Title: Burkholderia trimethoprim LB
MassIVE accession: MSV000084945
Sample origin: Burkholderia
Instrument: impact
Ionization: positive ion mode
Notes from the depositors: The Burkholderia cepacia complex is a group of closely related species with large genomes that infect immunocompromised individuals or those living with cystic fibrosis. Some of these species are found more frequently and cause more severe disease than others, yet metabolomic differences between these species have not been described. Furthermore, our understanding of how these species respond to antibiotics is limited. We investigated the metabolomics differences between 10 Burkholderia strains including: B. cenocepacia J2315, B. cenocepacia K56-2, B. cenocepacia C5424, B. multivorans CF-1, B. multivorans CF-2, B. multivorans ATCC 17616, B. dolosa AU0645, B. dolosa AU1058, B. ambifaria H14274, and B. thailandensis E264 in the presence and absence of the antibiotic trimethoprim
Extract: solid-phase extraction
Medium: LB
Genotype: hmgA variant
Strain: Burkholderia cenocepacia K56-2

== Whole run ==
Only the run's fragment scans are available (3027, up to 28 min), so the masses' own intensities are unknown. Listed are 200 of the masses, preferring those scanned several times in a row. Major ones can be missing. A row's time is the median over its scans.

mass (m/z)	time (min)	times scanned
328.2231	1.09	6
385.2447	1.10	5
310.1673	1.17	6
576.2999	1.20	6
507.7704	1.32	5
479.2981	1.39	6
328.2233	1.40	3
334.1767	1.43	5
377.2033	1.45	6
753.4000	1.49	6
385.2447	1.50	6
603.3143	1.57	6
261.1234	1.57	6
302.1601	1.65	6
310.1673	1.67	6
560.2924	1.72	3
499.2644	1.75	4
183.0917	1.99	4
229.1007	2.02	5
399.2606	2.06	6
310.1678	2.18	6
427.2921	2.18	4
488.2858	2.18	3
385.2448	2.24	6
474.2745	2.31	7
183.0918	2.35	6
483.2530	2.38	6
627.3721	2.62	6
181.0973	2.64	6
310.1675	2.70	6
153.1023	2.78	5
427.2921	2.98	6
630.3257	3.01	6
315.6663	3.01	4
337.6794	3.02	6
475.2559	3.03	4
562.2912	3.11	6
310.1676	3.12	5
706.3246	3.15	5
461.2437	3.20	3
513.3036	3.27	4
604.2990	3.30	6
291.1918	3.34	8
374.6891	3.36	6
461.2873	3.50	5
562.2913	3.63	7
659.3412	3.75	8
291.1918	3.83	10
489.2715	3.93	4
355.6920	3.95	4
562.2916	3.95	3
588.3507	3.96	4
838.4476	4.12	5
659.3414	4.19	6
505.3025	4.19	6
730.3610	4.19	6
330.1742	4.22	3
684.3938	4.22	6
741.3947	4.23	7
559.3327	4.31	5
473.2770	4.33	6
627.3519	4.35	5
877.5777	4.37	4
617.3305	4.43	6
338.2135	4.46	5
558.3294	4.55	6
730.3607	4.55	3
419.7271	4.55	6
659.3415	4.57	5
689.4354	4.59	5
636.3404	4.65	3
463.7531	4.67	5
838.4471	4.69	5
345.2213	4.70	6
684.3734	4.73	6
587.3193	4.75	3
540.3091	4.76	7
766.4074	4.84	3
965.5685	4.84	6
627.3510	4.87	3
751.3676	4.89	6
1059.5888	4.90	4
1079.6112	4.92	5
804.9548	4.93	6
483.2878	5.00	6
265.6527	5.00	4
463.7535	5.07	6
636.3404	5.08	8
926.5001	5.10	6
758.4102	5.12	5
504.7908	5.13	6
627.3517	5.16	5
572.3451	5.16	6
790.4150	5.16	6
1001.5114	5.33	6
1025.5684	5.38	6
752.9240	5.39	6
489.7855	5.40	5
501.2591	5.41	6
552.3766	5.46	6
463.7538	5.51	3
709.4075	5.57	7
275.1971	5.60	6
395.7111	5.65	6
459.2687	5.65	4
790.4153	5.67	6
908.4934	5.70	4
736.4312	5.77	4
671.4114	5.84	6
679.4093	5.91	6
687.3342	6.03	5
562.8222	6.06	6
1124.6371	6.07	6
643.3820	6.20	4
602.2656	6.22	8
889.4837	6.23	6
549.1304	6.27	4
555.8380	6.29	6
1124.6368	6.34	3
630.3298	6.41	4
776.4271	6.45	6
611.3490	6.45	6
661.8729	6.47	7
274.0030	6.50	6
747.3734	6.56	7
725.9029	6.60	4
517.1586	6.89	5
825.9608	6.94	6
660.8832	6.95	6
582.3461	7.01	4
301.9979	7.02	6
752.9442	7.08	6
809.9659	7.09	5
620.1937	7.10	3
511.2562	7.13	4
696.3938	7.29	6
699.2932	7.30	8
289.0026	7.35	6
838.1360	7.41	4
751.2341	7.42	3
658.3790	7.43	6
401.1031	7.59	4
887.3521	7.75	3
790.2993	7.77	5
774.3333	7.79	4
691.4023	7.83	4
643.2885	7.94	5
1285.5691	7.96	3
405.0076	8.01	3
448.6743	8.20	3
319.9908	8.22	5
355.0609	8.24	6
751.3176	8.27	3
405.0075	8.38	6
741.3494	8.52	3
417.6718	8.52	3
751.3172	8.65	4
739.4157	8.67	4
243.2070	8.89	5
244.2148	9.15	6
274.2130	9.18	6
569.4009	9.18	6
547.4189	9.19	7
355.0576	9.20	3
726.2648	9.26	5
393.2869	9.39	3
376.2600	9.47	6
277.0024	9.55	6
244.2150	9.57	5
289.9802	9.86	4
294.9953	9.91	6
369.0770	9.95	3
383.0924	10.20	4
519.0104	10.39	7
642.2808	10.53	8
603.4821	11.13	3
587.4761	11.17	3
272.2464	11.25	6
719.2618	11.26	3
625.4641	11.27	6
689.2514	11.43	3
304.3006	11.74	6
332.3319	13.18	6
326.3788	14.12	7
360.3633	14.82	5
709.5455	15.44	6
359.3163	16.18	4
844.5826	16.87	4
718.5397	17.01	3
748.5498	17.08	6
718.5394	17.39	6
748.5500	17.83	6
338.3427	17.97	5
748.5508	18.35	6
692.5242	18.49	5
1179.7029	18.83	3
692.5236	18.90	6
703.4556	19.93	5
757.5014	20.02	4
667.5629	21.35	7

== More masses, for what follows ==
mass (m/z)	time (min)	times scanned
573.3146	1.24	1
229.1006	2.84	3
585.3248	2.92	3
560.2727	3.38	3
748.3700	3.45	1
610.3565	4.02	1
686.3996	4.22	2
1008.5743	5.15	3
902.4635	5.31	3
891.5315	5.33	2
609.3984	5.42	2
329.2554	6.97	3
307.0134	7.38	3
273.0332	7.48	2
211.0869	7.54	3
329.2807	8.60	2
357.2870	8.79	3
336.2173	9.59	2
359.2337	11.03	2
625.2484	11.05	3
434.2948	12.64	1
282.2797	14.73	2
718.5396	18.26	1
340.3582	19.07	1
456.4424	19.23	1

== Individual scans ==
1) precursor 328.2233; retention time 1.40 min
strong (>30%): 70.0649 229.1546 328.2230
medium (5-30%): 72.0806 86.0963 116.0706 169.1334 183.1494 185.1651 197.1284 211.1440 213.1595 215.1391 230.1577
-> Tentatively Diprotin B, CC(C)CC(NC(=O)C1CCCN1C(=O)C(N)C(C)C)C(=O)O or a related isomer (C16H29N3O4, [M+H]+). Likely class: Carboxylic acids and derivatives.
Candidates for C16H29N3O4 [M+H]+, with the chance of each: Diprotin B, CC(C)CC(NC(=O)C1CCCN1C(=O)C(N)C(C)C)C(=O)O (16%) | CCC(C)C(NC(=O)C1CCCN1C(=O)C(N)C(C)C)C(=O)O (11%) | something else (73%)
Peak formulas, by exact mass: 70.0649 C4H8N+ | 72.0806 C4H10N+ | 86.0963 C5H12N+ | 116.0706 C5H10NO2+ | 169.1334 C9H17N2O+ | 185.1651 C10H21N2O+ | 197.1284 C10H17N2O2+ | 211.1440 C11H19N2O2+ | 213.1595 C11H21N2O2+ | 215.1391 C10H19N2O3+ | 229.1546 C11H21N2O3+ (C5H9NO lost) | 328.2230 C16H30N3O4+ precursor

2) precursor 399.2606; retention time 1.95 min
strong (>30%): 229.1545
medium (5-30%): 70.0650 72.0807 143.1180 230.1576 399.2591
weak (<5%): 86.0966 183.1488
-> Tentatively CCC(C)C(NC(=O)C1CCCN1C(=O)C(NC(=O)C(C)N)C(C)C)C(=O)O or a related isomer (C19H34N4O5, [M+H]+).
Candidates for C19H34N4O5 [M+H]+, with the chance of each: CCC(C)C(NC(=O)C1CCCN1C(=O)C(NC(=O)C(C)N)C(C)C)C(=O)O (33%) | CC(C)CC(NC(=O)C1CCCN1C(=O)C(NC(=O)C(C)N)C(C)C)C(=O)O (in silico) (3%) | something else (64%)
Peak formulas, by exact mass: 70.0650 C4H8N+ | 72.0807 C4H10N+ | 86.0966 C5H12N+ | 143.1180 C7H15N2O+ | 229.1545 C11H21N2O3+ | 399.2591 C19H35N4O5+ precursor

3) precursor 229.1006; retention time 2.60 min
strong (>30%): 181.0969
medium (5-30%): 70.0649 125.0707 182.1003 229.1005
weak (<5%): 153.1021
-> Tentatively cyclo(methionylpropyl), CSCCC1NC(=O)C2CCCN2C1=O or a related isomer (C10H16N2O2S, [M+H]+).
Peak formulas, by exact mass: 70.0649 C4H8N+ | 125.0707 C6H9N2O+ | 153.1021 C8H13N2O+ (C2H4OS lost) | 181.0969 C9H13N2O2+ (CH4S lost) | 229.1005 C10H17N2O2S+ precursor

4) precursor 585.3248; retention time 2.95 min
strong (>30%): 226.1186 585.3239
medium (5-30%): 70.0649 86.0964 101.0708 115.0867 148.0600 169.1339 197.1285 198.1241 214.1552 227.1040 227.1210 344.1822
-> Tentatively CC(C)CC(NC(=O)C(CCC(N)=O)NC(=O)C1CCCN1C(=O)C(N)C(C)C)C(=O)NC(CCC(=O)O)C(=O)O or a related isomer (C26H44N6O9, [M+H]+). Likely class: Polypeptides.
Peak formulas, by exact mass: 70.0649 C4H8N+ | 86.0964 C5H12N+ | 101.0708 C4H9N2O+ | 115.0867 C5H11N2O+ | 148.0600 C5H10NO4+ | 169.1339 C9H17N2O+ | 197.1285 C10H17N2O2+ | 198.1241 C9H16N3O2+ | 214.1552 C10H20N3O2+ | 226.1186 C10H16N3O3+ | 227.1040 C11H11N6+ | 344.1822 C15H26N3O6+ | 585.3239 C26H45N6O9+ precursor

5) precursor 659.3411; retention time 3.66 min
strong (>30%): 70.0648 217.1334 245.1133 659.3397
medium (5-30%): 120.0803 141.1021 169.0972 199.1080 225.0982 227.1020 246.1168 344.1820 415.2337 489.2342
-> Tentatively CC(NC(=O)C(N)C(C)C)C(=O)N1CCCC1C(=O)NC(Cc1ccccc1)C(=O)N1CCCC1C(=O)NC(CCC(=O)O)C(=O)O or a related isomer (C32H46N6O9, [M+H]+). Likely class: Carboxylic acids and derivatives.
Candidates for C32H46N6O9 [M+H]+, with the chance of each: CC(NC(=O)C(N)C(C)C)C(=O)N1CCCC1C(=O)NC(Cc1ccccc1)C(=O)N1CCCC1C(=O)NC(CCC(=O)O)C(=O)O (39%) | something else (61%)
Peak formulas, by exact mass: 70.0648 C4H8N+ | 120.0803 C8H10N+ | 141.1021 C7H13N2O+ | 169.0972 C8H13N2O2+ | 199.1080 C9H15N2O3+ | 217.1334 C13H17N2O+ | 225.0982 C9H13N4O3+ | 227.1020 C10H15N2O4+ | 245.1133 C10H17N2O5+ | 344.1820 C15H26N3O6+ | 489.2342 C24H33N4O7+ | 659.3397 C32H47N6O9+ precursor

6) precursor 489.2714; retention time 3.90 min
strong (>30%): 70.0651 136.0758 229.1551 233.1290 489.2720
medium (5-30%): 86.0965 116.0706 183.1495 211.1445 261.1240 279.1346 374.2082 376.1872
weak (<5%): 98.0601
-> Tentatively CC(C)CC(N)C(=O)N1CCCC1C(=O)NC(Cc1ccc(O)cc1)C(=O)N1CCCC1C(=O)O or a related isomer (C25H36N4O6, [M+H]+). Likely class: Polypeptides.
Candidates for C25H36N4O6 [M+H]+, with the chance of each: CC(C)CC(N)C(=O)N1CCCC1C(=O)NC(Cc1ccc(O)cc1)C(=O)N1CCCC1C(=O)O (11%) | something else (89%)
Peak formulas, by exact mass: 70.0651 C4H8N+ | 86.0965 C5H12N+ | 98.0601 C5H8NO+ | 116.0706 C5H10NO2+ | 136.0758 C8H10NO+ | 211.1445 C11H19N2O2+ | 229.1551 C11H21N2O3+ | 233.1290 C13H17N2O2+ | 261.1240 C14H17N2O3+ | 279.1346 C14H19N2O4+ | 376.1872 C19H26N3O5+ | 489.2720 C25H37N4O6+ precursor

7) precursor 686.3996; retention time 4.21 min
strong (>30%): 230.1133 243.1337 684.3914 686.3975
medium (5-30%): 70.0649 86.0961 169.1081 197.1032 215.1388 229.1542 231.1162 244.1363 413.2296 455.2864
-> Tentatively CCC(C)C(NC(=O)C1CCCN1C(=O)C(Cc1ccccc1)NC(=O)C1CCCN1C(=O)CNC(=O)C(N)CCCNC(=N)N)C(=O)O or a related isomer (C33H51N9O7, [M+H]+).
Candidates for C33H51N9O7 [M+H]+, with the chance of each: CCC(C)C(NC(=O)C1CCCN1C(=O)C(Cc1ccccc1)NC(=O)C1CCCN1C(=O)CNC(=O)C(N)CCCNC(=N)N)C(=O)O (29%) | something else (71%)
Peak formulas, by exact mass: 70.0649 C4H8N+ | 86.0961 C5H12N+ | 169.1081 C7H13N4O+ | 197.1032 C8H13N4O2+ | 215.1388 C10H19N2O3+ | 229.1542 C11H21N2O3+ | 230.1133 C9H16N3O4+ | 243.1337 C11H19N2O4+ | 413.2296 C21H29N6O3+

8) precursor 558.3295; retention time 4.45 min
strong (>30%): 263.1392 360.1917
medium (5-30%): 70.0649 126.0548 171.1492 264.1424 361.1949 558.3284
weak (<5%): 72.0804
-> Likely CC(C)C(N)C(=O)NC(C(=O)N1CCCC1C(=O)N1CCCC1C(=O)NC(Cc1ccccc1)C(=O)O)C(C)C or a close isomer (C29H43N5O6, [M+H]+). Likely class: Polypeptides.
Peak formulas, by exact mass: 70.0649 C4H8N+ | 72.0804 C4H10N+ | 126.0548 C6H8NO2+ | 171.1492 C9H19N2O+ | 263.1392 C14H19N2O3+ | 360.1917 C19H26N3O4+ | 558.3284 C29H44N5O6+ precursor

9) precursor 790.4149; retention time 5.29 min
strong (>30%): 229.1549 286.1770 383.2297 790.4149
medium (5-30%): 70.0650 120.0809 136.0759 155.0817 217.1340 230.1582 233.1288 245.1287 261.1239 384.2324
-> Likely CCC(C)C(NC(=O)C1CCCN1C(=O)CNC(=O)C1CCCN1C(=O)C(Cc1ccccc1)NC(=O)C1CCCN1C(=O)C(N)Cc1ccc(O)cc1)C(=O)O or a close isomer (C41H55N7O9, [M+H]+).
Peak formulas, by exact mass: 70.0650 C4H8N+ | 120.0809 C8H10N+ | 136.0759 C8H10NO+ | 155.0817 C7H11N2O2+ | 217.1340 C13H17N2O+ | 229.1549 C11H21N2O3+ | 233.1288 C13H17N2O2+ | 245.1287 C14H17N2O2+ | 261.1239 C14H17N2O3+ | 286.1770 C14H20N7+ | 790.4149 C41H56N7O9+ precursor

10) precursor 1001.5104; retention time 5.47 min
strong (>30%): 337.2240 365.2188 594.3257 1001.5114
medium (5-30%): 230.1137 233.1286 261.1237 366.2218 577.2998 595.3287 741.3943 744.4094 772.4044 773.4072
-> Tentatively CCC(C)C(NC(=O)C1CCCN1C(=O)CNC(=O)C1CCCN1C(=O)C(Cc1ccccc1)NC(=O)C1CCCN1C(=O)C(N)Cc1ccc(O)cc1)C(=O)N1CCCC1C(=O)NC(CC(N)=O)C(=O)O or a related isomer (C50H68N10O12, [M+H]+). Likely class: Carboxylic acids and derivatives.
Candidates for C50H68N10O12 [M+H]+, with the chance of each: CCC(C)C(NC(=O)C1CCCN1C(=O)CNC(=O)C1CCCN1C(=O)C(Cc1ccccc1)NC(=O)C1CCCN1C(=O)C(N)Cc1ccc(O)cc1)C(=O)N1CCCC1C(=O)NC(CC(N)=O)C(=O)O (38%) | something else (62%)
Peak formulas, by exact mass: 233.1286 C13H17N2O2+ | 261.1237 C14H17N2O3+ | 337.2240 C17H29N4O3+ | 1001.5114 C50H69N10O12+ precursor

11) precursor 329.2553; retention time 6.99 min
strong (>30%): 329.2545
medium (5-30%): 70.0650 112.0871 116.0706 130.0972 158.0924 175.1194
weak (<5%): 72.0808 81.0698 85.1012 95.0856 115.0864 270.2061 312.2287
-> [M+H]+, C16H32N4O3, CCCCCCCCCC(=O)NC(CCCN=C(N)N)C(=O)O, C10:0 N-Acyl Arginine [level 2].
Peak formulas, by exact mass: 70.0650 C4H8N+ | 72.0808 C4H10N+ | 81.0698 C6H9+ | 85.1012 C6H13+ from *CCCCCC | 95.0856 C7H11+ | 112.0871 C5H10N3+ | 115.0864 C5H11N2O+ | 116.0706 C5H10NO2+ | 130.0972 C5H12N3O+ | 158.0924 C6H12N3O2+ from *C(CCCN=C(N)N)C(=O)O | 175.1194 C6H15N4O2+ from *NC(CCCN=C(N)N)C(=O)O | 270.2061 C15H28NO3+ from *CCCC(NC(=O)CCCCCCCCC)C(=O)O | 312.2287 C16H30N3O3+ (NH3 lost) | 329.2545 C16H33N4O3+ precursor

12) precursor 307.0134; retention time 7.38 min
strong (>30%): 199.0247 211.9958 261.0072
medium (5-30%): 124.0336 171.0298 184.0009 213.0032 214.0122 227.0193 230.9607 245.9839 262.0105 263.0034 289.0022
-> [M+H]+ of C11H14O4S3; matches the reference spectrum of CSc1c(O)c(SC)c(SC)c(O)c1CC(=O)O.
Peak formulas, by exact mass: 171.0298 C8H11S2+ | 199.0247 C9H11OS2+ | 211.9958 C9H8O2S2+• | 213.0032 C9H9O2S2+ (C2H6O2S lost) | 227.0193 C10H11O2S2+ (CH4O2S lost) | 230.9607 C8H7O2S3+ (C3H8O2 lost) | 245.9839 C9H10O2S3+• | 261.0072 C10H13O2S3+ (CH2O2 lost) | 289.0022 C11H13O3S3+ (H2O lost)

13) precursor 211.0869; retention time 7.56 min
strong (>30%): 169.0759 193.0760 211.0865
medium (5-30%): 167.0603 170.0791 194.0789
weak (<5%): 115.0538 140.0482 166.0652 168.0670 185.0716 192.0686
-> [M+H]+, C13H10N2O, c1(C(C)=O)nccc2c1[nH]c1ccccc12, 1-acetyl beta carboline [level 2]. Belongs to Alkaloids and derivatives / Harmala alkaloids.
Peak formulas, by exact mass: 166.0652 C12H8N+ (CH3NO lost) | 167.0603 C11H7N2+ (C2H4O lost) | 169.0759 C11H9N2+ (C2H2O lost) | 185.0716 C11H9N2O+ (C2H2 lost) | 193.0760 C13H9N2+ (H2O lost) | 211.0865 C13H11N2O+ precursor

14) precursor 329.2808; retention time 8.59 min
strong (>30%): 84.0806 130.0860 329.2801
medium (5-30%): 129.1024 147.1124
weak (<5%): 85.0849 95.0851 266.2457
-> Tentatively Lauroyl Lysine, CCCCCCCCCCCC(=O)NCCCCC(N)C(=O)O or a related isomer (C18H36N2O3, [M+H]+). Likely class: Carboxylic acids and derivatives.
Peak formulas, by exact mass: 84.0806 C5H10N+ | 95.0851 C7H11+ | 129.1024 C6H13N2O+ | 130.0860 C6H12NO2+ | 147.1124 C6H15N2O2+ | 329.2801 C18H37N2O3+ precursor

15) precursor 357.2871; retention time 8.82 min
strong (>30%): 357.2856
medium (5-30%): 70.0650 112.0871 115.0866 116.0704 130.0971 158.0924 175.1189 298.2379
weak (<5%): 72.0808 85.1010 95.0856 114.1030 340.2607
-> Level 2: Arg-C12:0 | C18H36N4O3 | [M+H]+ | CCCCCCCCCCCC(=O)NC(CCCN=C(N)N)C(=O)O The spectrum does not place double bonds or branches. Belongs to Organic acids and derivatives / Carboxylic acids and derivatives.
Peak formulas, by exact mass: 70.0650 C4H8N+ | 72.0808 C4H10N+ | 85.1010 C6H13+ | 95.0856 C7H11+ | 112.0871 C5H10N3+ | 114.1030 C5H12N3+ | 115.0866 C5H11N2O+ | 116.0704 C5H10NO2+ | 130.0971 C5H12N3O+ | 158.0924 C6H12N3O2+ | 175.1189 C6H15N4O2+ | 298.2379 C17H32NO3+ (CH5N3 lost) | 357.2856 C18H37N4O3+ precursor

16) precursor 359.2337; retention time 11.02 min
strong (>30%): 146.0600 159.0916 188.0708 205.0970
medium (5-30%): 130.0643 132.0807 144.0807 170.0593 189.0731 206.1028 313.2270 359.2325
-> Putatively C10:0 N-Acyl Tryptophan (C21H30N2O3, [M+H]+): CCCCCCCCCC(=O)NC(Cc1c[nH]c2ccccc12)C(=O)O.
Peak formulas, by exact mass: 130.0643 C9H8N+ indolylmethyl (quinolinium) | 132.0807 C9H10N+ from *Cc1c[nH]c2ccccc12 | 144.0807 C10H10N+ | 146.0600 C9H8NO+ | 159.0916 C10H11N2+ tryptophan immonium | 170.0593 C11H8NO+ | 188.0708 C11H10NO2+ from *C(Cc1c[nH]c2ccccc12)C(=O)O | 205.0970 C11H13N2O2+ from *NC(Cc1c[nH]c2ccccc12)C(=O)O | 313.2270 C20H29N2O+ (CH2O2 lost) | 359.2325 C21H31N2O3+ precursor

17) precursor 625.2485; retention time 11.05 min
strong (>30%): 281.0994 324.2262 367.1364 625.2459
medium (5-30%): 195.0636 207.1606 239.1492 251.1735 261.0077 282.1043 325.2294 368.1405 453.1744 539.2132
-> Tentatively CC1CC(=O)OC(C)CC(=O)OC(C)CC(=O)OC(C)CC(=O)OC(C)CC(=O)OC(C)CC(=O)OC(C)CC(=O)O1 (C28H42O14, [M+Na]+).
Candidates for C28H42O14 [M+Na]+, with the chance of each: CC1CC(=O)OC(C)CC(=O)OC(C)CC(=O)OC(C)CC(=O)OC(C)CC(=O)OC(C)CC(=O)OC(C)CC(=O)O1 (64%) | CCC1OC(=O)C(CC)OC(=O)C(CC)OC(=O)C(CC)OC(=O)C(CC)OC(=O)C(CC)OC(=O)C(CC)OC1=O (10%) | something else (26%)
Peak formulas, by exact mass: 195.0636 C8H12NaO4+ | 239.1492 C10H23O6+ | 281.0994 C12H18NaO6+ | 367.1364 C16H24NaO8+ | 453.1744 C22H29O10+ | 539.2132 C26H35O12+ | 625.2459 C28H42NaO14+ precursor

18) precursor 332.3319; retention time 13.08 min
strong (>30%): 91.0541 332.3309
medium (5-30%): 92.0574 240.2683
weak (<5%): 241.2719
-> Benzyl-dimethyl-tetradecylammonium, CCCCCCCCCCCCCC[N+](C)(C)Cc1ccccc1 or a close isomer (C23H42N, [M]+). Likely class: Benzene and substituted derivatives.
Peak formulas, by exact mass: 91.0541 C7H7+ | 240.2683 C16H34N+ (C7H8 lost) | 332.3309 C23H42N+ precursor

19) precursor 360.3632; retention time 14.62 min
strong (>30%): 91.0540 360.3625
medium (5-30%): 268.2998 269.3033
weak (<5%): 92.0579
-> Cetalkonium, CCCCCCCCCCCCCCCC[N+](C)(C)Cc1ccccc1 or a close isomer (C25H46N, [M]+). Likely class: Benzene and substituted derivatives.
Peak formulas, by exact mass: 91.0540 C7H7+ | 268.2998 C18H38N+ (C7H8 lost) | 360.3625 C25H46N+ precursor

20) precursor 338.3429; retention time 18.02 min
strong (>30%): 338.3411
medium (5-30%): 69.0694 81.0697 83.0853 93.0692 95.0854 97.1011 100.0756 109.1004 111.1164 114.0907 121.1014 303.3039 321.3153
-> C22H43NO, seen as [M+H]+: FA 22:1 amide. Class: fatty acid amide.
Peak formulas, by exact mass: 69.0694 C5H9+ | 81.0697 C6H9+ | 83.0853 C6H11+ | 93.0692 C7H9+ | 95.0854 C7H11+ | 97.1011 C7H13+ | 100.0756 C5H10NO+ | 109.1004 C8H13+ | 111.1164 C8H15+ | 114.0907 C6H12NO+ | 121.1014 C9H13+ | 303.3039 C22H39+ (H2O + NH3 lost) | 321.3153 C22H41O+ (NH3 lost) | 338.3411 C22H44NO+ precursor

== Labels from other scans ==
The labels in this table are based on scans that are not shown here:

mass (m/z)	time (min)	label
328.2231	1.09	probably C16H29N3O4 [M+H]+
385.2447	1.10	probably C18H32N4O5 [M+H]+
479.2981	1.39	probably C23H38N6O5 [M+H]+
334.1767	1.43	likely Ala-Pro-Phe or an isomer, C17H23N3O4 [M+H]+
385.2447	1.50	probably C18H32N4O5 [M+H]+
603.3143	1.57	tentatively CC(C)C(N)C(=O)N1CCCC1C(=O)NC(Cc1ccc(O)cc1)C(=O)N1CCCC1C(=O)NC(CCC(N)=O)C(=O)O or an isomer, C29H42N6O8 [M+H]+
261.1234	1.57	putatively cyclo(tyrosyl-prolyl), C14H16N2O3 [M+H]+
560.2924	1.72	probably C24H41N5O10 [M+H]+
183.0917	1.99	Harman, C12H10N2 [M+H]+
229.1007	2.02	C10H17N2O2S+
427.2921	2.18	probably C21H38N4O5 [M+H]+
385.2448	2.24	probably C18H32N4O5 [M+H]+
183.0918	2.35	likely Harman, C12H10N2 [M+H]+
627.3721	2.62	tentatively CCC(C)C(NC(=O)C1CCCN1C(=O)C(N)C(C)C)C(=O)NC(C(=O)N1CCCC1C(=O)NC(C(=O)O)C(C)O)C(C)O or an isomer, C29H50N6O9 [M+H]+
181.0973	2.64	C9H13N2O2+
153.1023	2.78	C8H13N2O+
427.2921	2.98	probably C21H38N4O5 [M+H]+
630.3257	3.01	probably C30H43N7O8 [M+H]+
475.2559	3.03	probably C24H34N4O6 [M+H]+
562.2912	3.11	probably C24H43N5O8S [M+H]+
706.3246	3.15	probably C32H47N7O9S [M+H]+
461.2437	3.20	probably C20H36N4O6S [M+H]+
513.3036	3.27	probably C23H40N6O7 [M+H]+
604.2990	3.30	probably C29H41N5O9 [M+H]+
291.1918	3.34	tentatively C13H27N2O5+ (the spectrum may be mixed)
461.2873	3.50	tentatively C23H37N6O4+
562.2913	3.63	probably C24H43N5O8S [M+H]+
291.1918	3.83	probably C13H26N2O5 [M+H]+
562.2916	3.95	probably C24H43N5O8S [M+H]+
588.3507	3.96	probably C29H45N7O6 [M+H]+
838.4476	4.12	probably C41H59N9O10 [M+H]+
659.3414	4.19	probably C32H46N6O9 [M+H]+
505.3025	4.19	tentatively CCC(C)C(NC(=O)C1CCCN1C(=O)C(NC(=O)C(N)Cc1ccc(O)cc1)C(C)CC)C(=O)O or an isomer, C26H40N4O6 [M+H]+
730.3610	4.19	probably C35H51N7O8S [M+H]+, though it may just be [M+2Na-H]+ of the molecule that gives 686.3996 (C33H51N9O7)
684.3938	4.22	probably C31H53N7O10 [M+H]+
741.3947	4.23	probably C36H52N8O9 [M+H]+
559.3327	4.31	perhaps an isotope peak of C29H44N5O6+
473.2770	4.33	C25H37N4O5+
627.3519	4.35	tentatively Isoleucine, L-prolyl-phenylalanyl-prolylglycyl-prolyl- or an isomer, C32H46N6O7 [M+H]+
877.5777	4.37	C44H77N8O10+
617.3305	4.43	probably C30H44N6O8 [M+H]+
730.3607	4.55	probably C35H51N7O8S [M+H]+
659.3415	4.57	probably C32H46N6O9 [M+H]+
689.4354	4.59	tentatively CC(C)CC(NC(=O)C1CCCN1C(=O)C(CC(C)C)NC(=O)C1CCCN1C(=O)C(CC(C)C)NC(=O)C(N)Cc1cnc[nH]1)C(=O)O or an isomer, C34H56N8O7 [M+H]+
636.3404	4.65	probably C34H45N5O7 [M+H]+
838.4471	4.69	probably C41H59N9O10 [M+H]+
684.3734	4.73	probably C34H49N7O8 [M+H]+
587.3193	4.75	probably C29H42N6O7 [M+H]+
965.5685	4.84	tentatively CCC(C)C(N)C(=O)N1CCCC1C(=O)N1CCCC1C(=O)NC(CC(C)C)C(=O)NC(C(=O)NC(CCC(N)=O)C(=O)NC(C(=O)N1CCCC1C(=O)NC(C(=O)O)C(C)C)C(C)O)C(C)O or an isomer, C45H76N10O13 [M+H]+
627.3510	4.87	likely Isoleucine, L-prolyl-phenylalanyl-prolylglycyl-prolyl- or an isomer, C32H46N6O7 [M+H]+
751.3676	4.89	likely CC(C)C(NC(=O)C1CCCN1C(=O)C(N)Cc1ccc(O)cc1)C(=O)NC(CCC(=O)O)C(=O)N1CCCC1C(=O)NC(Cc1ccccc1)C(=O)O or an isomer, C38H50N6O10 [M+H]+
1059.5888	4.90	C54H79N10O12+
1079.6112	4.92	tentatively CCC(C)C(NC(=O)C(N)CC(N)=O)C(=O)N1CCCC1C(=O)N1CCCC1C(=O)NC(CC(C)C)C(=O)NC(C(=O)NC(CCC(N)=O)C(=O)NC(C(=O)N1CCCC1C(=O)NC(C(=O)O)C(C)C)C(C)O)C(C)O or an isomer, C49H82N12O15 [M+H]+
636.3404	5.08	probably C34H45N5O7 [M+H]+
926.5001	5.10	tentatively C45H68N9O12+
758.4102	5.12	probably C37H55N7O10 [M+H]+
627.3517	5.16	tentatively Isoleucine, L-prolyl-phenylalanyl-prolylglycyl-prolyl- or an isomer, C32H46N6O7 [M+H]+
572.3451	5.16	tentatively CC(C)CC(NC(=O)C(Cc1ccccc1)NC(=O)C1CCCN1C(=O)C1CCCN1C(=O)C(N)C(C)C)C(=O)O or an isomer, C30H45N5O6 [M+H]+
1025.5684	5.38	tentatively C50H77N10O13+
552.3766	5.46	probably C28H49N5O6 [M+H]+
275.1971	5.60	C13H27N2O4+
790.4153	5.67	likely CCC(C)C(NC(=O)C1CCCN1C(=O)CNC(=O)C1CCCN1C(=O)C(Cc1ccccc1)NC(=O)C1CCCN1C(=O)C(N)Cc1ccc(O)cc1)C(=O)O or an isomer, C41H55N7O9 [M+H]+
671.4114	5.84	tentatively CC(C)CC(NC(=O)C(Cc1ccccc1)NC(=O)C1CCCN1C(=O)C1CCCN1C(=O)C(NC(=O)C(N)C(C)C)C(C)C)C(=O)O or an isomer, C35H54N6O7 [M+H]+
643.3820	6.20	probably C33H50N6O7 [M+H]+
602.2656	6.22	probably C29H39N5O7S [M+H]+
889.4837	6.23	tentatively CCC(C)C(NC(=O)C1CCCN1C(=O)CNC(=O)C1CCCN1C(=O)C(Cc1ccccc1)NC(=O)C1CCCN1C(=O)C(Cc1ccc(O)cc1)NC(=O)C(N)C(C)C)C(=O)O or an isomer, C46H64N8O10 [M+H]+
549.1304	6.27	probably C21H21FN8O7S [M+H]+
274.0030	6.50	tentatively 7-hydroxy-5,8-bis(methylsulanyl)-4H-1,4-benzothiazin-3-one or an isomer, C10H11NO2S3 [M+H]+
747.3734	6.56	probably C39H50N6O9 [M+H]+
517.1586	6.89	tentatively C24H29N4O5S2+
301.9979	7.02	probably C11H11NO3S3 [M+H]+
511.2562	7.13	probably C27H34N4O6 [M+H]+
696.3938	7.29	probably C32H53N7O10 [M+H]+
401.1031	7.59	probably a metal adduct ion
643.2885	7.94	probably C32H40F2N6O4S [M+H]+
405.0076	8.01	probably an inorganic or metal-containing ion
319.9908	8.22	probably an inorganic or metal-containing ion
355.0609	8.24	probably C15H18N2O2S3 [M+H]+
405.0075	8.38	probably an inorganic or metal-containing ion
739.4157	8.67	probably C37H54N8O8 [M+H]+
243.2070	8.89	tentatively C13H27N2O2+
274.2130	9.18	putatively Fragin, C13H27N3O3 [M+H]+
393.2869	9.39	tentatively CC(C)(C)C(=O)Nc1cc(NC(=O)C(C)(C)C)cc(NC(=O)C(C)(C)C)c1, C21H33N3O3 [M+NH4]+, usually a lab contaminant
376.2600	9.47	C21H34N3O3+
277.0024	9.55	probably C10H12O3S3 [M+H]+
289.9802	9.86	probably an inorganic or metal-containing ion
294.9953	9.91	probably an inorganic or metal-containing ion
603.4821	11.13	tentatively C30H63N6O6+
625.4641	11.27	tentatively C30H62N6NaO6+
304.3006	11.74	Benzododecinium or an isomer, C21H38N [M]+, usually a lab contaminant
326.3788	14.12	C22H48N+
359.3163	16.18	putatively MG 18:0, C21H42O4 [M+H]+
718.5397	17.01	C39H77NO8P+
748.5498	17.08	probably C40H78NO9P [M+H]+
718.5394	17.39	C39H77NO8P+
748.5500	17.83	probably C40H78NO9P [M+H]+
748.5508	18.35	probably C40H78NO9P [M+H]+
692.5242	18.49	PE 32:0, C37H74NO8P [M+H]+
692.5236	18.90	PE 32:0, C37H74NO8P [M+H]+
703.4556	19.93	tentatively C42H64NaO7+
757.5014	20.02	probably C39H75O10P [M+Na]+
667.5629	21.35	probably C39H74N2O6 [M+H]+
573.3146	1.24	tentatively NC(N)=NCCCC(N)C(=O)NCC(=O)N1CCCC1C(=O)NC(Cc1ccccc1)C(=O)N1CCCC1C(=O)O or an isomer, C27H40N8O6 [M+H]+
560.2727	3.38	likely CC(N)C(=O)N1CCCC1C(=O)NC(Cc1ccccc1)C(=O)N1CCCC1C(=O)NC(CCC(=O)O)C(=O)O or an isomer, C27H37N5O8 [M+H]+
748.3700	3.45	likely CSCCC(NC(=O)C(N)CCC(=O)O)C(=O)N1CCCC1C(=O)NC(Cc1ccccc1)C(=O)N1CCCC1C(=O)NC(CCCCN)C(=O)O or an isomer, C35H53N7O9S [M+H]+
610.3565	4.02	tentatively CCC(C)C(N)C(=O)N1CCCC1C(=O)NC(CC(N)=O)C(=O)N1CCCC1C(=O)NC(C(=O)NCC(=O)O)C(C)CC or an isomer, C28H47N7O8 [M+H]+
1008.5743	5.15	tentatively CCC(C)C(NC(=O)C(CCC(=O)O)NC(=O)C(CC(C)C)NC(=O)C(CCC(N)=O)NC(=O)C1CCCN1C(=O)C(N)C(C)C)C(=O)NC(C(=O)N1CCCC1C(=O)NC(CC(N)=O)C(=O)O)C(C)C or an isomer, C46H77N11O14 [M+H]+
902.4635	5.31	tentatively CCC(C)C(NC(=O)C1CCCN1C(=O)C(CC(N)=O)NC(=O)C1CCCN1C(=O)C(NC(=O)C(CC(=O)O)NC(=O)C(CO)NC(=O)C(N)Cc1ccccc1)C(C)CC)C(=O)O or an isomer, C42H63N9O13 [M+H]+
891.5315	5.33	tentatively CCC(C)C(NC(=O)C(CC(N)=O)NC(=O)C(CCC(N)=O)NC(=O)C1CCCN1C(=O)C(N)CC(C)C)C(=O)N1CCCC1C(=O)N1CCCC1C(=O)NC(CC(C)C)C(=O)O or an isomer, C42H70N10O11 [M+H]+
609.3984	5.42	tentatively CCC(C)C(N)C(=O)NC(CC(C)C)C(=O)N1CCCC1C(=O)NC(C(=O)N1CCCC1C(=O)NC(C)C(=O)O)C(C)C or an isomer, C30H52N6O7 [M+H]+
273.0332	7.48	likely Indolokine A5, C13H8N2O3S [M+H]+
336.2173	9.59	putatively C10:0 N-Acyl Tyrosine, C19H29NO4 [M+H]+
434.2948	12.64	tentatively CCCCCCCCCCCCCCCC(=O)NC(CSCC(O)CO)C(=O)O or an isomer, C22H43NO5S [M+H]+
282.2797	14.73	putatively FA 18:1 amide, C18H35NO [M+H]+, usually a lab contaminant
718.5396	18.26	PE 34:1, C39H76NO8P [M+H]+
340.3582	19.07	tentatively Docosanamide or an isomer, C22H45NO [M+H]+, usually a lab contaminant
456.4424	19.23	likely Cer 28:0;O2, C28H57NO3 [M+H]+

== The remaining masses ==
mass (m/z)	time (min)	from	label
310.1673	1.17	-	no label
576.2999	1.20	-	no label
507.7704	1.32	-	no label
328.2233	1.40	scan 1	tentatively Diprotin B or an isomer, C16H29N3O4 [M+H]+
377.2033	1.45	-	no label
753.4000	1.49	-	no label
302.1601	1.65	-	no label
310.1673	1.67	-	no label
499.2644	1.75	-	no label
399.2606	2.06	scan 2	tentatively CCC(C)C(NC(=O)C1CCCN1C(=O)C(NC(=O)C(C)N)C(C)C)C(=O)O or an isomer, C19H34N4O5 [M+H]+
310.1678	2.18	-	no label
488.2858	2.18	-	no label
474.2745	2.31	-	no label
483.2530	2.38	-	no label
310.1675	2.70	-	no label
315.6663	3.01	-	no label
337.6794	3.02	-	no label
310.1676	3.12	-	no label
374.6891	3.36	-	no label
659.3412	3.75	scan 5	tentatively CC(NC(=O)C(N)C(C)C)C(=O)N1CCCC1C(=O)NC(Cc1ccccc1)C(=O)N1CCCC1C(=O)NC(CCC(=O)O)C(=O)O or an isomer, C32H46N6O9 [M+H]+
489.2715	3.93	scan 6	tentatively CC(C)CC(N)C(=O)N1CCCC1C(=O)NC(Cc1ccc(O)cc1)C(=O)N1CCCC1C(=O)O or an isomer, C25H36N4O6 [M+H]+
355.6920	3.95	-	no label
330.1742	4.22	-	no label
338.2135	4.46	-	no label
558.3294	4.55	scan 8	likely CC(C)C(N)C(=O)NC(C(=O)N1CCCC1C(=O)N1CCCC1C(=O)NC(Cc1ccccc1)C(=O)O)C(C)C or an isomer, C29H43N5O6 [M+H]+
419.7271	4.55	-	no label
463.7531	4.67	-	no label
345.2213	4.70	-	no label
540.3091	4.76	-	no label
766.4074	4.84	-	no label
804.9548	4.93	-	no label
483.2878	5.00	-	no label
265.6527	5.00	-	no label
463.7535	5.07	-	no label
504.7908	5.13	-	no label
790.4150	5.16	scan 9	likely CCC(C)C(NC(=O)C1CCCN1C(=O)CNC(=O)C1CCCN1C(=O)C(Cc1ccccc1)NC(=O)C1CCCN1C(=O)C(N)Cc1ccc(O)cc1)C(=O)O or an isomer, C41H55N7O9 [M+H]+
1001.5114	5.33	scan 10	tentatively CCC(C)C(NC(=O)C1CCCN1C(=O)CNC(=O)C1CCCN1C(=O)C(Cc1ccccc1)NC(=O)C1CCCN1C(=O)C(N)Cc1ccc(O)cc1)C(=O)N1CCCC1C(=O)NC(CC(N)=O)C(=O)O or an isomer, C50H68N10O12 [M+H]+
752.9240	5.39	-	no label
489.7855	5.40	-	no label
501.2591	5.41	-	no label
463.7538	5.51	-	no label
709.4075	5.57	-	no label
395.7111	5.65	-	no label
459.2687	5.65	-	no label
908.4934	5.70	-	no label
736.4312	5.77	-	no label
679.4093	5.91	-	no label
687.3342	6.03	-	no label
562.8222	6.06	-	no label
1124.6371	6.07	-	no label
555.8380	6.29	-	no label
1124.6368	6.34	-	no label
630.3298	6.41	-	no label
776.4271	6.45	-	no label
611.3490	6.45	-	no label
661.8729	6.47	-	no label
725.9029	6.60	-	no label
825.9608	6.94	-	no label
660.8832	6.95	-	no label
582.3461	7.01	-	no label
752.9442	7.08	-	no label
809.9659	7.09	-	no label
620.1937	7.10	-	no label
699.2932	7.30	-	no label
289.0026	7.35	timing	probably [M+H-H2O]+ of the molecule that gives 307.0134 (putatively CSc1c(O)c(SC)c(SC)c(O)c1CC(=O)O)
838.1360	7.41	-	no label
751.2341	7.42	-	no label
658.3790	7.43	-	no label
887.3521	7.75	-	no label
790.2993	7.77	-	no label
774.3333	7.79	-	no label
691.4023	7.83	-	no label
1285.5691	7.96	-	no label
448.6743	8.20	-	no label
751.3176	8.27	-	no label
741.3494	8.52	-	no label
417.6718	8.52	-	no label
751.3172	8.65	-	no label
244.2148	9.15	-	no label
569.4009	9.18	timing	probably [2M+Na]+ of the molecule that gives 274.2130 (putatively Fragin)
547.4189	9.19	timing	probably [2M+H]+ of the molecule that gives 274.2130 (putatively Fragin)
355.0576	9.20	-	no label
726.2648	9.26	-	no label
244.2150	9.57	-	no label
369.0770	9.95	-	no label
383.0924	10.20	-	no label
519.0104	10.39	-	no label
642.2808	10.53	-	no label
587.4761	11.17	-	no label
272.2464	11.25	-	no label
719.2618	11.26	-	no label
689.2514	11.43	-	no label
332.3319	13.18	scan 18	Benzyl-dimethyl-tetradecylammonium or an isomer, C23H42N [M]+, usually a lab contaminant
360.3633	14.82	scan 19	Cetalkonium or an isomer, C25H46N [M]+, usually a lab contaminant
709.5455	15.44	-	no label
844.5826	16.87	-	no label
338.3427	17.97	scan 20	putatively FA 22:1 amide, C22H43NO [M+H]+, usually a lab contaminant
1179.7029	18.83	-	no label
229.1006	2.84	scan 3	tentatively cyclo(methionylpropyl) or an isomer, C10H16N2O2S [M+H]+
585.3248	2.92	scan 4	tentatively CC(C)CC(NC(=O)C(CCC(N)=O)NC(=O)C1CCCN1C(=O)C(N)C(C)C)C(=O)NC(CCC(=O)O)C(=O)O or an isomer, C26H44N6O9 [M+H]+
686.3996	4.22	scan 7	tentatively CCC(C)C(NC(=O)C1CCCN1C(=O)C(Cc1ccccc1)NC(=O)C1CCCN1C(=O)CNC(=O)C(N)CCCNC(=N)N)C(=O)O or an isomer, C33H51N9O7 [M+H]+
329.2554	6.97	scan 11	putatively C10:0 N-Acyl Arginine, C16H32N4O3 [M+H]+
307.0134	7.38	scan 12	putatively CSc1c(O)c(SC)c(SC)c(O)c1CC(=O)O, C11H14O4S3 [M+H]+
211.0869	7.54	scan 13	putatively 1-acetyl beta carboline, C13H10N2O [M+H]+
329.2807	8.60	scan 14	tentatively Lauroyl Lysine or an isomer, C18H36N2O3 [M+H]+
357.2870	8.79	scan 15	putatively Arg-C12:0 or an isomer, C18H36N4O3 [M+H]+
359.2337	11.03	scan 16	putatively C10:0 N-Acyl Tryptophan, C21H30N2O3 [M+H]+
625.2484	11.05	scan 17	tentatively CC1CC(=O)OC(C)CC(=O)OC(C)CC(=O)OC(C)CC(=O)OC(C)CC(=O)OC(C)CC(=O)OC(C)CC(=O)O1, C28H42O14 [M+Na]+, usually a lab contaminant

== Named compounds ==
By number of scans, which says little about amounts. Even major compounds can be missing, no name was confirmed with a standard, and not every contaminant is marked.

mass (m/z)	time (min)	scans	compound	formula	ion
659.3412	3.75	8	tentatively CC(NC(=O)C(N)C(C)C)C(=O)N1CCCC1C(=O)NC(Cc1ccccc1)C(=O)N1CCCC1C(=O)NC(CCC(=O)O)C(=O)O or an isomer	C32H46N6O9	[M+H]+
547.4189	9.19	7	putatively Fragin	C13H27N3O3	probably [2M+H]+
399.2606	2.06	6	tentatively CCC(C)C(NC(=O)C1CCCN1C(=O)C(NC(=O)C(C)N)C(C)C)C(=O)O or an isomer	C19H34N4O5	[M+H]+
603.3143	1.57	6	tentatively CC(C)C(N)C(=O)N1CCCC1C(=O)NC(Cc1ccc(O)cc1)C(=O)N1CCCC1C(=O)NC(CCC(N)=O)C(=O)O or an isomer	C29H42N6O8	[M+H]+
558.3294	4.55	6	likely CC(C)C(N)C(=O)NC(C(=O)N1CCCC1C(=O)N1CCCC1C(=O)NC(Cc1ccccc1)C(=O)O)C(C)C or an isomer	C29H43N5O6	[M+H]+
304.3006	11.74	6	Benzododecinium or an isomer, usually a lab contaminant	C21H38N	[M]+
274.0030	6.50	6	tentatively 7-hydroxy-5,8-bis(methylsulanyl)-4H-1,4-benzothiazin-3-one or an isomer	C10H11NO2S3	[M+H]+
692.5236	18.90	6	PE 32:0	C37H74NO8P	[M+H]+
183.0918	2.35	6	likely Harman	C12H10N2	[M+H]+
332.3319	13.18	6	Benzyl-dimethyl-tetradecylammonium or an isomer, usually a lab contaminant	C23H42N	[M]+
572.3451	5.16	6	tentatively CC(C)CC(NC(=O)C(Cc1ccccc1)NC(=O)C1CCCN1C(=O)C1CCCN1C(=O)C(N)C(C)C)C(=O)O or an isomer	C30H45N5O6	[M+H]+
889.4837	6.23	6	tentatively CCC(C)C(NC(=O)C1CCCN1C(=O)CNC(=O)C1CCCN1C(=O)C(Cc1ccccc1)NC(=O)C1CCCN1C(=O)C(Cc1ccc(O)cc1)NC(=O)C(N)C(C)C)C(=O)O or an isomer	C46H64N8O10	[M+H]+
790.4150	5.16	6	likely CCC(C)C(NC(=O)C1CCCN1C(=O)CNC(=O)C1CCCN1C(=O)C(Cc1ccccc1)NC(=O)C1CCCN1C(=O)C(N)Cc1ccc(O)cc1)C(=O)O or an isomer	C41H55N7O9	[M+H]+
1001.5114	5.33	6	tentatively CCC(C)C(NC(=O)C1CCCN1C(=O)CNC(=O)C1CCCN1C(=O)C(Cc1ccccc1)NC(=O)C1CCCN1C(=O)C(N)Cc1ccc(O)cc1)C(=O)N1CCCC1C(=O)NC(CC(N)=O)C(=O)O or an isomer	C50H68N10O12	[M+H]+
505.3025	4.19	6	tentatively CCC(C)C(NC(=O)C1CCCN1C(=O)C(NC(=O)C(N)Cc1ccc(O)cc1)C(C)CC)C(=O)O or an isomer	C26H40N4O6	[M+H]+
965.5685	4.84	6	tentatively CCC(C)C(N)C(=O)N1CCCC1C(=O)N1CCCC1C(=O)NC(CC(C)C)C(=O)NC(C(=O)NC(CCC(N)=O)C(=O)NC(C(=O)N1CCCC1C(=O)NC(C(=O)O)C(C)C)C(C)O)C(C)O or an isomer	C45H76N10O13	[M+H]+
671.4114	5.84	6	tentatively CC(C)CC(NC(=O)C(Cc1ccccc1)NC(=O)C1CCCN1C(=O)C1CCCN1C(=O)C(NC(=O)C(N)C(C)C)C(C)C)C(=O)O or an isomer	C35H54N6O7	[M+H]+
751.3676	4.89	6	likely CC(C)C(NC(=O)C1CCCN1C(=O)C(N)Cc1ccc(O)cc1)C(=O)NC(CCC(=O)O)C(=O)N1CCCC1C(=O)NC(Cc1ccccc1)C(=O)O or an isomer	C38H50N6O10	[M+H]+
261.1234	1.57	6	putatively cyclo(tyrosyl-prolyl)	C14H16N2O3	[M+H]+
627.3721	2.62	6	tentatively CCC(C)C(NC(=O)C1CCCN1C(=O)C(N)C(C)C)C(=O)NC(C(=O)N1CCCC1C(=O)NC(C(=O)O)C(C)O)C(C)O or an isomer	C29H50N6O9	[M+H]+
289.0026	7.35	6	putatively CSc1c(O)c(SC)c(SC)c(O)c1CC(=O)O	C11H14O4S3	probably [M+H-H2O]+
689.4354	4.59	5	tentatively CC(C)CC(NC(=O)C1CCCN1C(=O)C(CC(C)C)NC(=O)C1CCCN1C(=O)C(CC(C)C)NC(=O)C(N)Cc1cnc[nH]1)C(=O)O or an isomer	C34H56N8O7	[M+H]+
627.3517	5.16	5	tentatively Isoleucine, L-prolyl-phenylalanyl-prolylglycyl-prolyl- or an isomer	C32H46N6O7	[M+H]+
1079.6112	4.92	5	tentatively CCC(C)C(NC(=O)C(N)CC(N)=O)C(=O)N1CCCC1C(=O)N1CCCC1C(=O)NC(CC(C)C)C(=O)NC(C(=O)NC(CCC(N)=O)C(=O)NC(C(=O)N1CCCC1C(=O)NC(C(=O)O)C(C)C)C(C)O)C(C)O or an isomer	C49H82N12O15	[M+H]+
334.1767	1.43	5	likely Ala-Pro-Phe or an isomer	C17H23N3O4	[M+H]+
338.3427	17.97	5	putatively FA 22:1 amide, usually a lab contaminant	C22H43NO	[M+H]+
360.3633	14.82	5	Cetalkonium or an isomer, usually a lab contaminant	C25H46N	[M]+
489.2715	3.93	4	tentatively CC(C)CC(N)C(=O)N1CCCC1C(=O)NC(Cc1ccc(O)cc1)C(=O)N1CCCC1C(=O)O or an isomer	C25H36N4O6	[M+H]+
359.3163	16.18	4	putatively MG 18:0	C21H42O4	[M+H]+
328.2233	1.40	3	tentatively Diprotin B or an isomer	C16H29N3O4	[M+H]+
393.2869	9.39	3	tentatively CC(C)(C)C(=O)Nc1cc(NC(=O)C(C)(C)C)cc(NC(=O)C(C)(C)C)c1, usually a lab contaminant	C21H33N3O3	[M+NH4]+
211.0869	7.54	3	putatively 1-acetyl beta carboline	C13H10N2O	[M+H]+
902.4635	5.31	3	tentatively CCC(C)C(NC(=O)C1CCCN1C(=O)C(CC(N)=O)NC(=O)C1CCCN1C(=O)C(NC(=O)C(CC(=O)O)NC(=O)C(CO)NC(=O)C(N)Cc1ccccc1)C(C)CC)C(=O)O or an isomer	C42H63N9O13	[M+H]+
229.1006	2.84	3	tentatively cyclo(methionylpropyl) or an isomer	C10H16N2O2S	[M+H]+
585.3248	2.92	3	tentatively CC(C)CC(NC(=O)C(CCC(N)=O)NC(=O)C1CCCN1C(=O)C(N)C(C)C)C(=O)NC(CCC(=O)O)C(=O)O or an isomer	C26H44N6O9	[M+H]+
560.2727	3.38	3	likely CC(N)C(=O)N1CCCC1C(=O)NC(Cc1ccccc1)C(=O)N1CCCC1C(=O)NC(CCC(=O)O)C(=O)O or an isomer	C27H37N5O8	[M+H]+
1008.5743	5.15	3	tentatively CCC(C)C(NC(=O)C(CCC(=O)O)NC(=O)C(CC(C)C)NC(=O)C(CCC(N)=O)NC(=O)C1CCCN1C(=O)C(N)C(C)C)C(=O)NC(C(=O)N1CCCC1C(=O)NC(CC(N)=O)C(=O)O)C(C)C or an isomer	C46H77N11O14	[M+H]+
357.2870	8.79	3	putatively Arg-C12:0 or an isomer	C18H36N4O3	[M+H]+
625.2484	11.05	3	tentatively CC1CC(=O)OC(C)CC(=O)OC(C)CC(=O)OC(C)CC(=O)OC(C)CC(=O)OC(C)CC(=O)OC(C)CC(=O)O1, usually a lab contaminant	C28H42O14	[M+Na]+
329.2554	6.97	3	putatively C10:0 N-Acyl Arginine	C16H32N4O3	[M+H]+
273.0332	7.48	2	likely Indolokine A5	C13H8N2O3S	[M+H]+
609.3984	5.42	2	tentatively CCC(C)C(N)C(=O)NC(CC(C)C)C(=O)N1CCCC1C(=O)NC(C(=O)N1CCCC1C(=O)NC(C)C(=O)O)C(C)C or an isomer	C30H52N6O7	[M+H]+
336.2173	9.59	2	putatively C10:0 N-Acyl Tyrosine	C19H29NO4	[M+H]+
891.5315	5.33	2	tentatively CCC(C)C(NC(=O)C(CC(N)=O)NC(=O)C(CCC(N)=O)NC(=O)C1CCCN1C(=O)C(N)CC(C)C)C(=O)N1CCCC1C(=O)N1CCCC1C(=O)NC(CC(C)C)C(=O)O or an isomer	C42H70N10O11	[M+H]+
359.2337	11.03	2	putatively C10:0 N-Acyl Tryptophan	C21H30N2O3	[M+H]+
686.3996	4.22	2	tentatively CCC(C)C(NC(=O)C1CCCN1C(=O)C(Cc1ccccc1)NC(=O)C1CCCN1C(=O)CNC(=O)C(N)CCCNC(=N)N)C(=O)O or an isomer	C33H51N9O7	[M+H]+
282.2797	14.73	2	putatively FA 18:1 amide, usually a lab contaminant	C18H35NO	[M+H]+
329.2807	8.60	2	tentatively Lauroyl Lysine or an isomer	C18H36N2O3	[M+H]+
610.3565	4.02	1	tentatively CCC(C)C(N)C(=O)N1CCCC1C(=O)NC(CC(N)=O)C(=O)N1CCCC1C(=O)NC(C(=O)NCC(=O)O)C(C)CC or an isomer	C28H47N7O8	[M+H]+
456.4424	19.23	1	likely Cer 28:0;O2	C28H57NO3	[M+H]+
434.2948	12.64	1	tentatively CCCCCCCCCCCCCCCC(=O)NC(CSCC(O)CO)C(=O)O or an isomer	C22H43NO5S	[M+H]+
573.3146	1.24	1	tentatively NC(N)=NCCCC(N)C(=O)NCC(=O)N1CCCC1C(=O)NC(Cc1ccccc1)C(=O)N1CCCC1C(=O)O or an isomer	C27H40N8O6	[M+H]+
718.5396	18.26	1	PE 34:1	C39H76NO8P	[M+H]+
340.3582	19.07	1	tentatively Docosanamide or an isomer, usually a lab contaminant	C22H45NO	[M+H]+
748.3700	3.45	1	likely CSCCC(NC(=O)C(N)CCC(=O)O)C(=O)N1CCCC1C(=O)NC(Cc1ccccc1)C(=O)N1CCCC1C(=O)NC(CCCCN)C(=O)O or an isomer	C35H53N7O9S	[M+H]+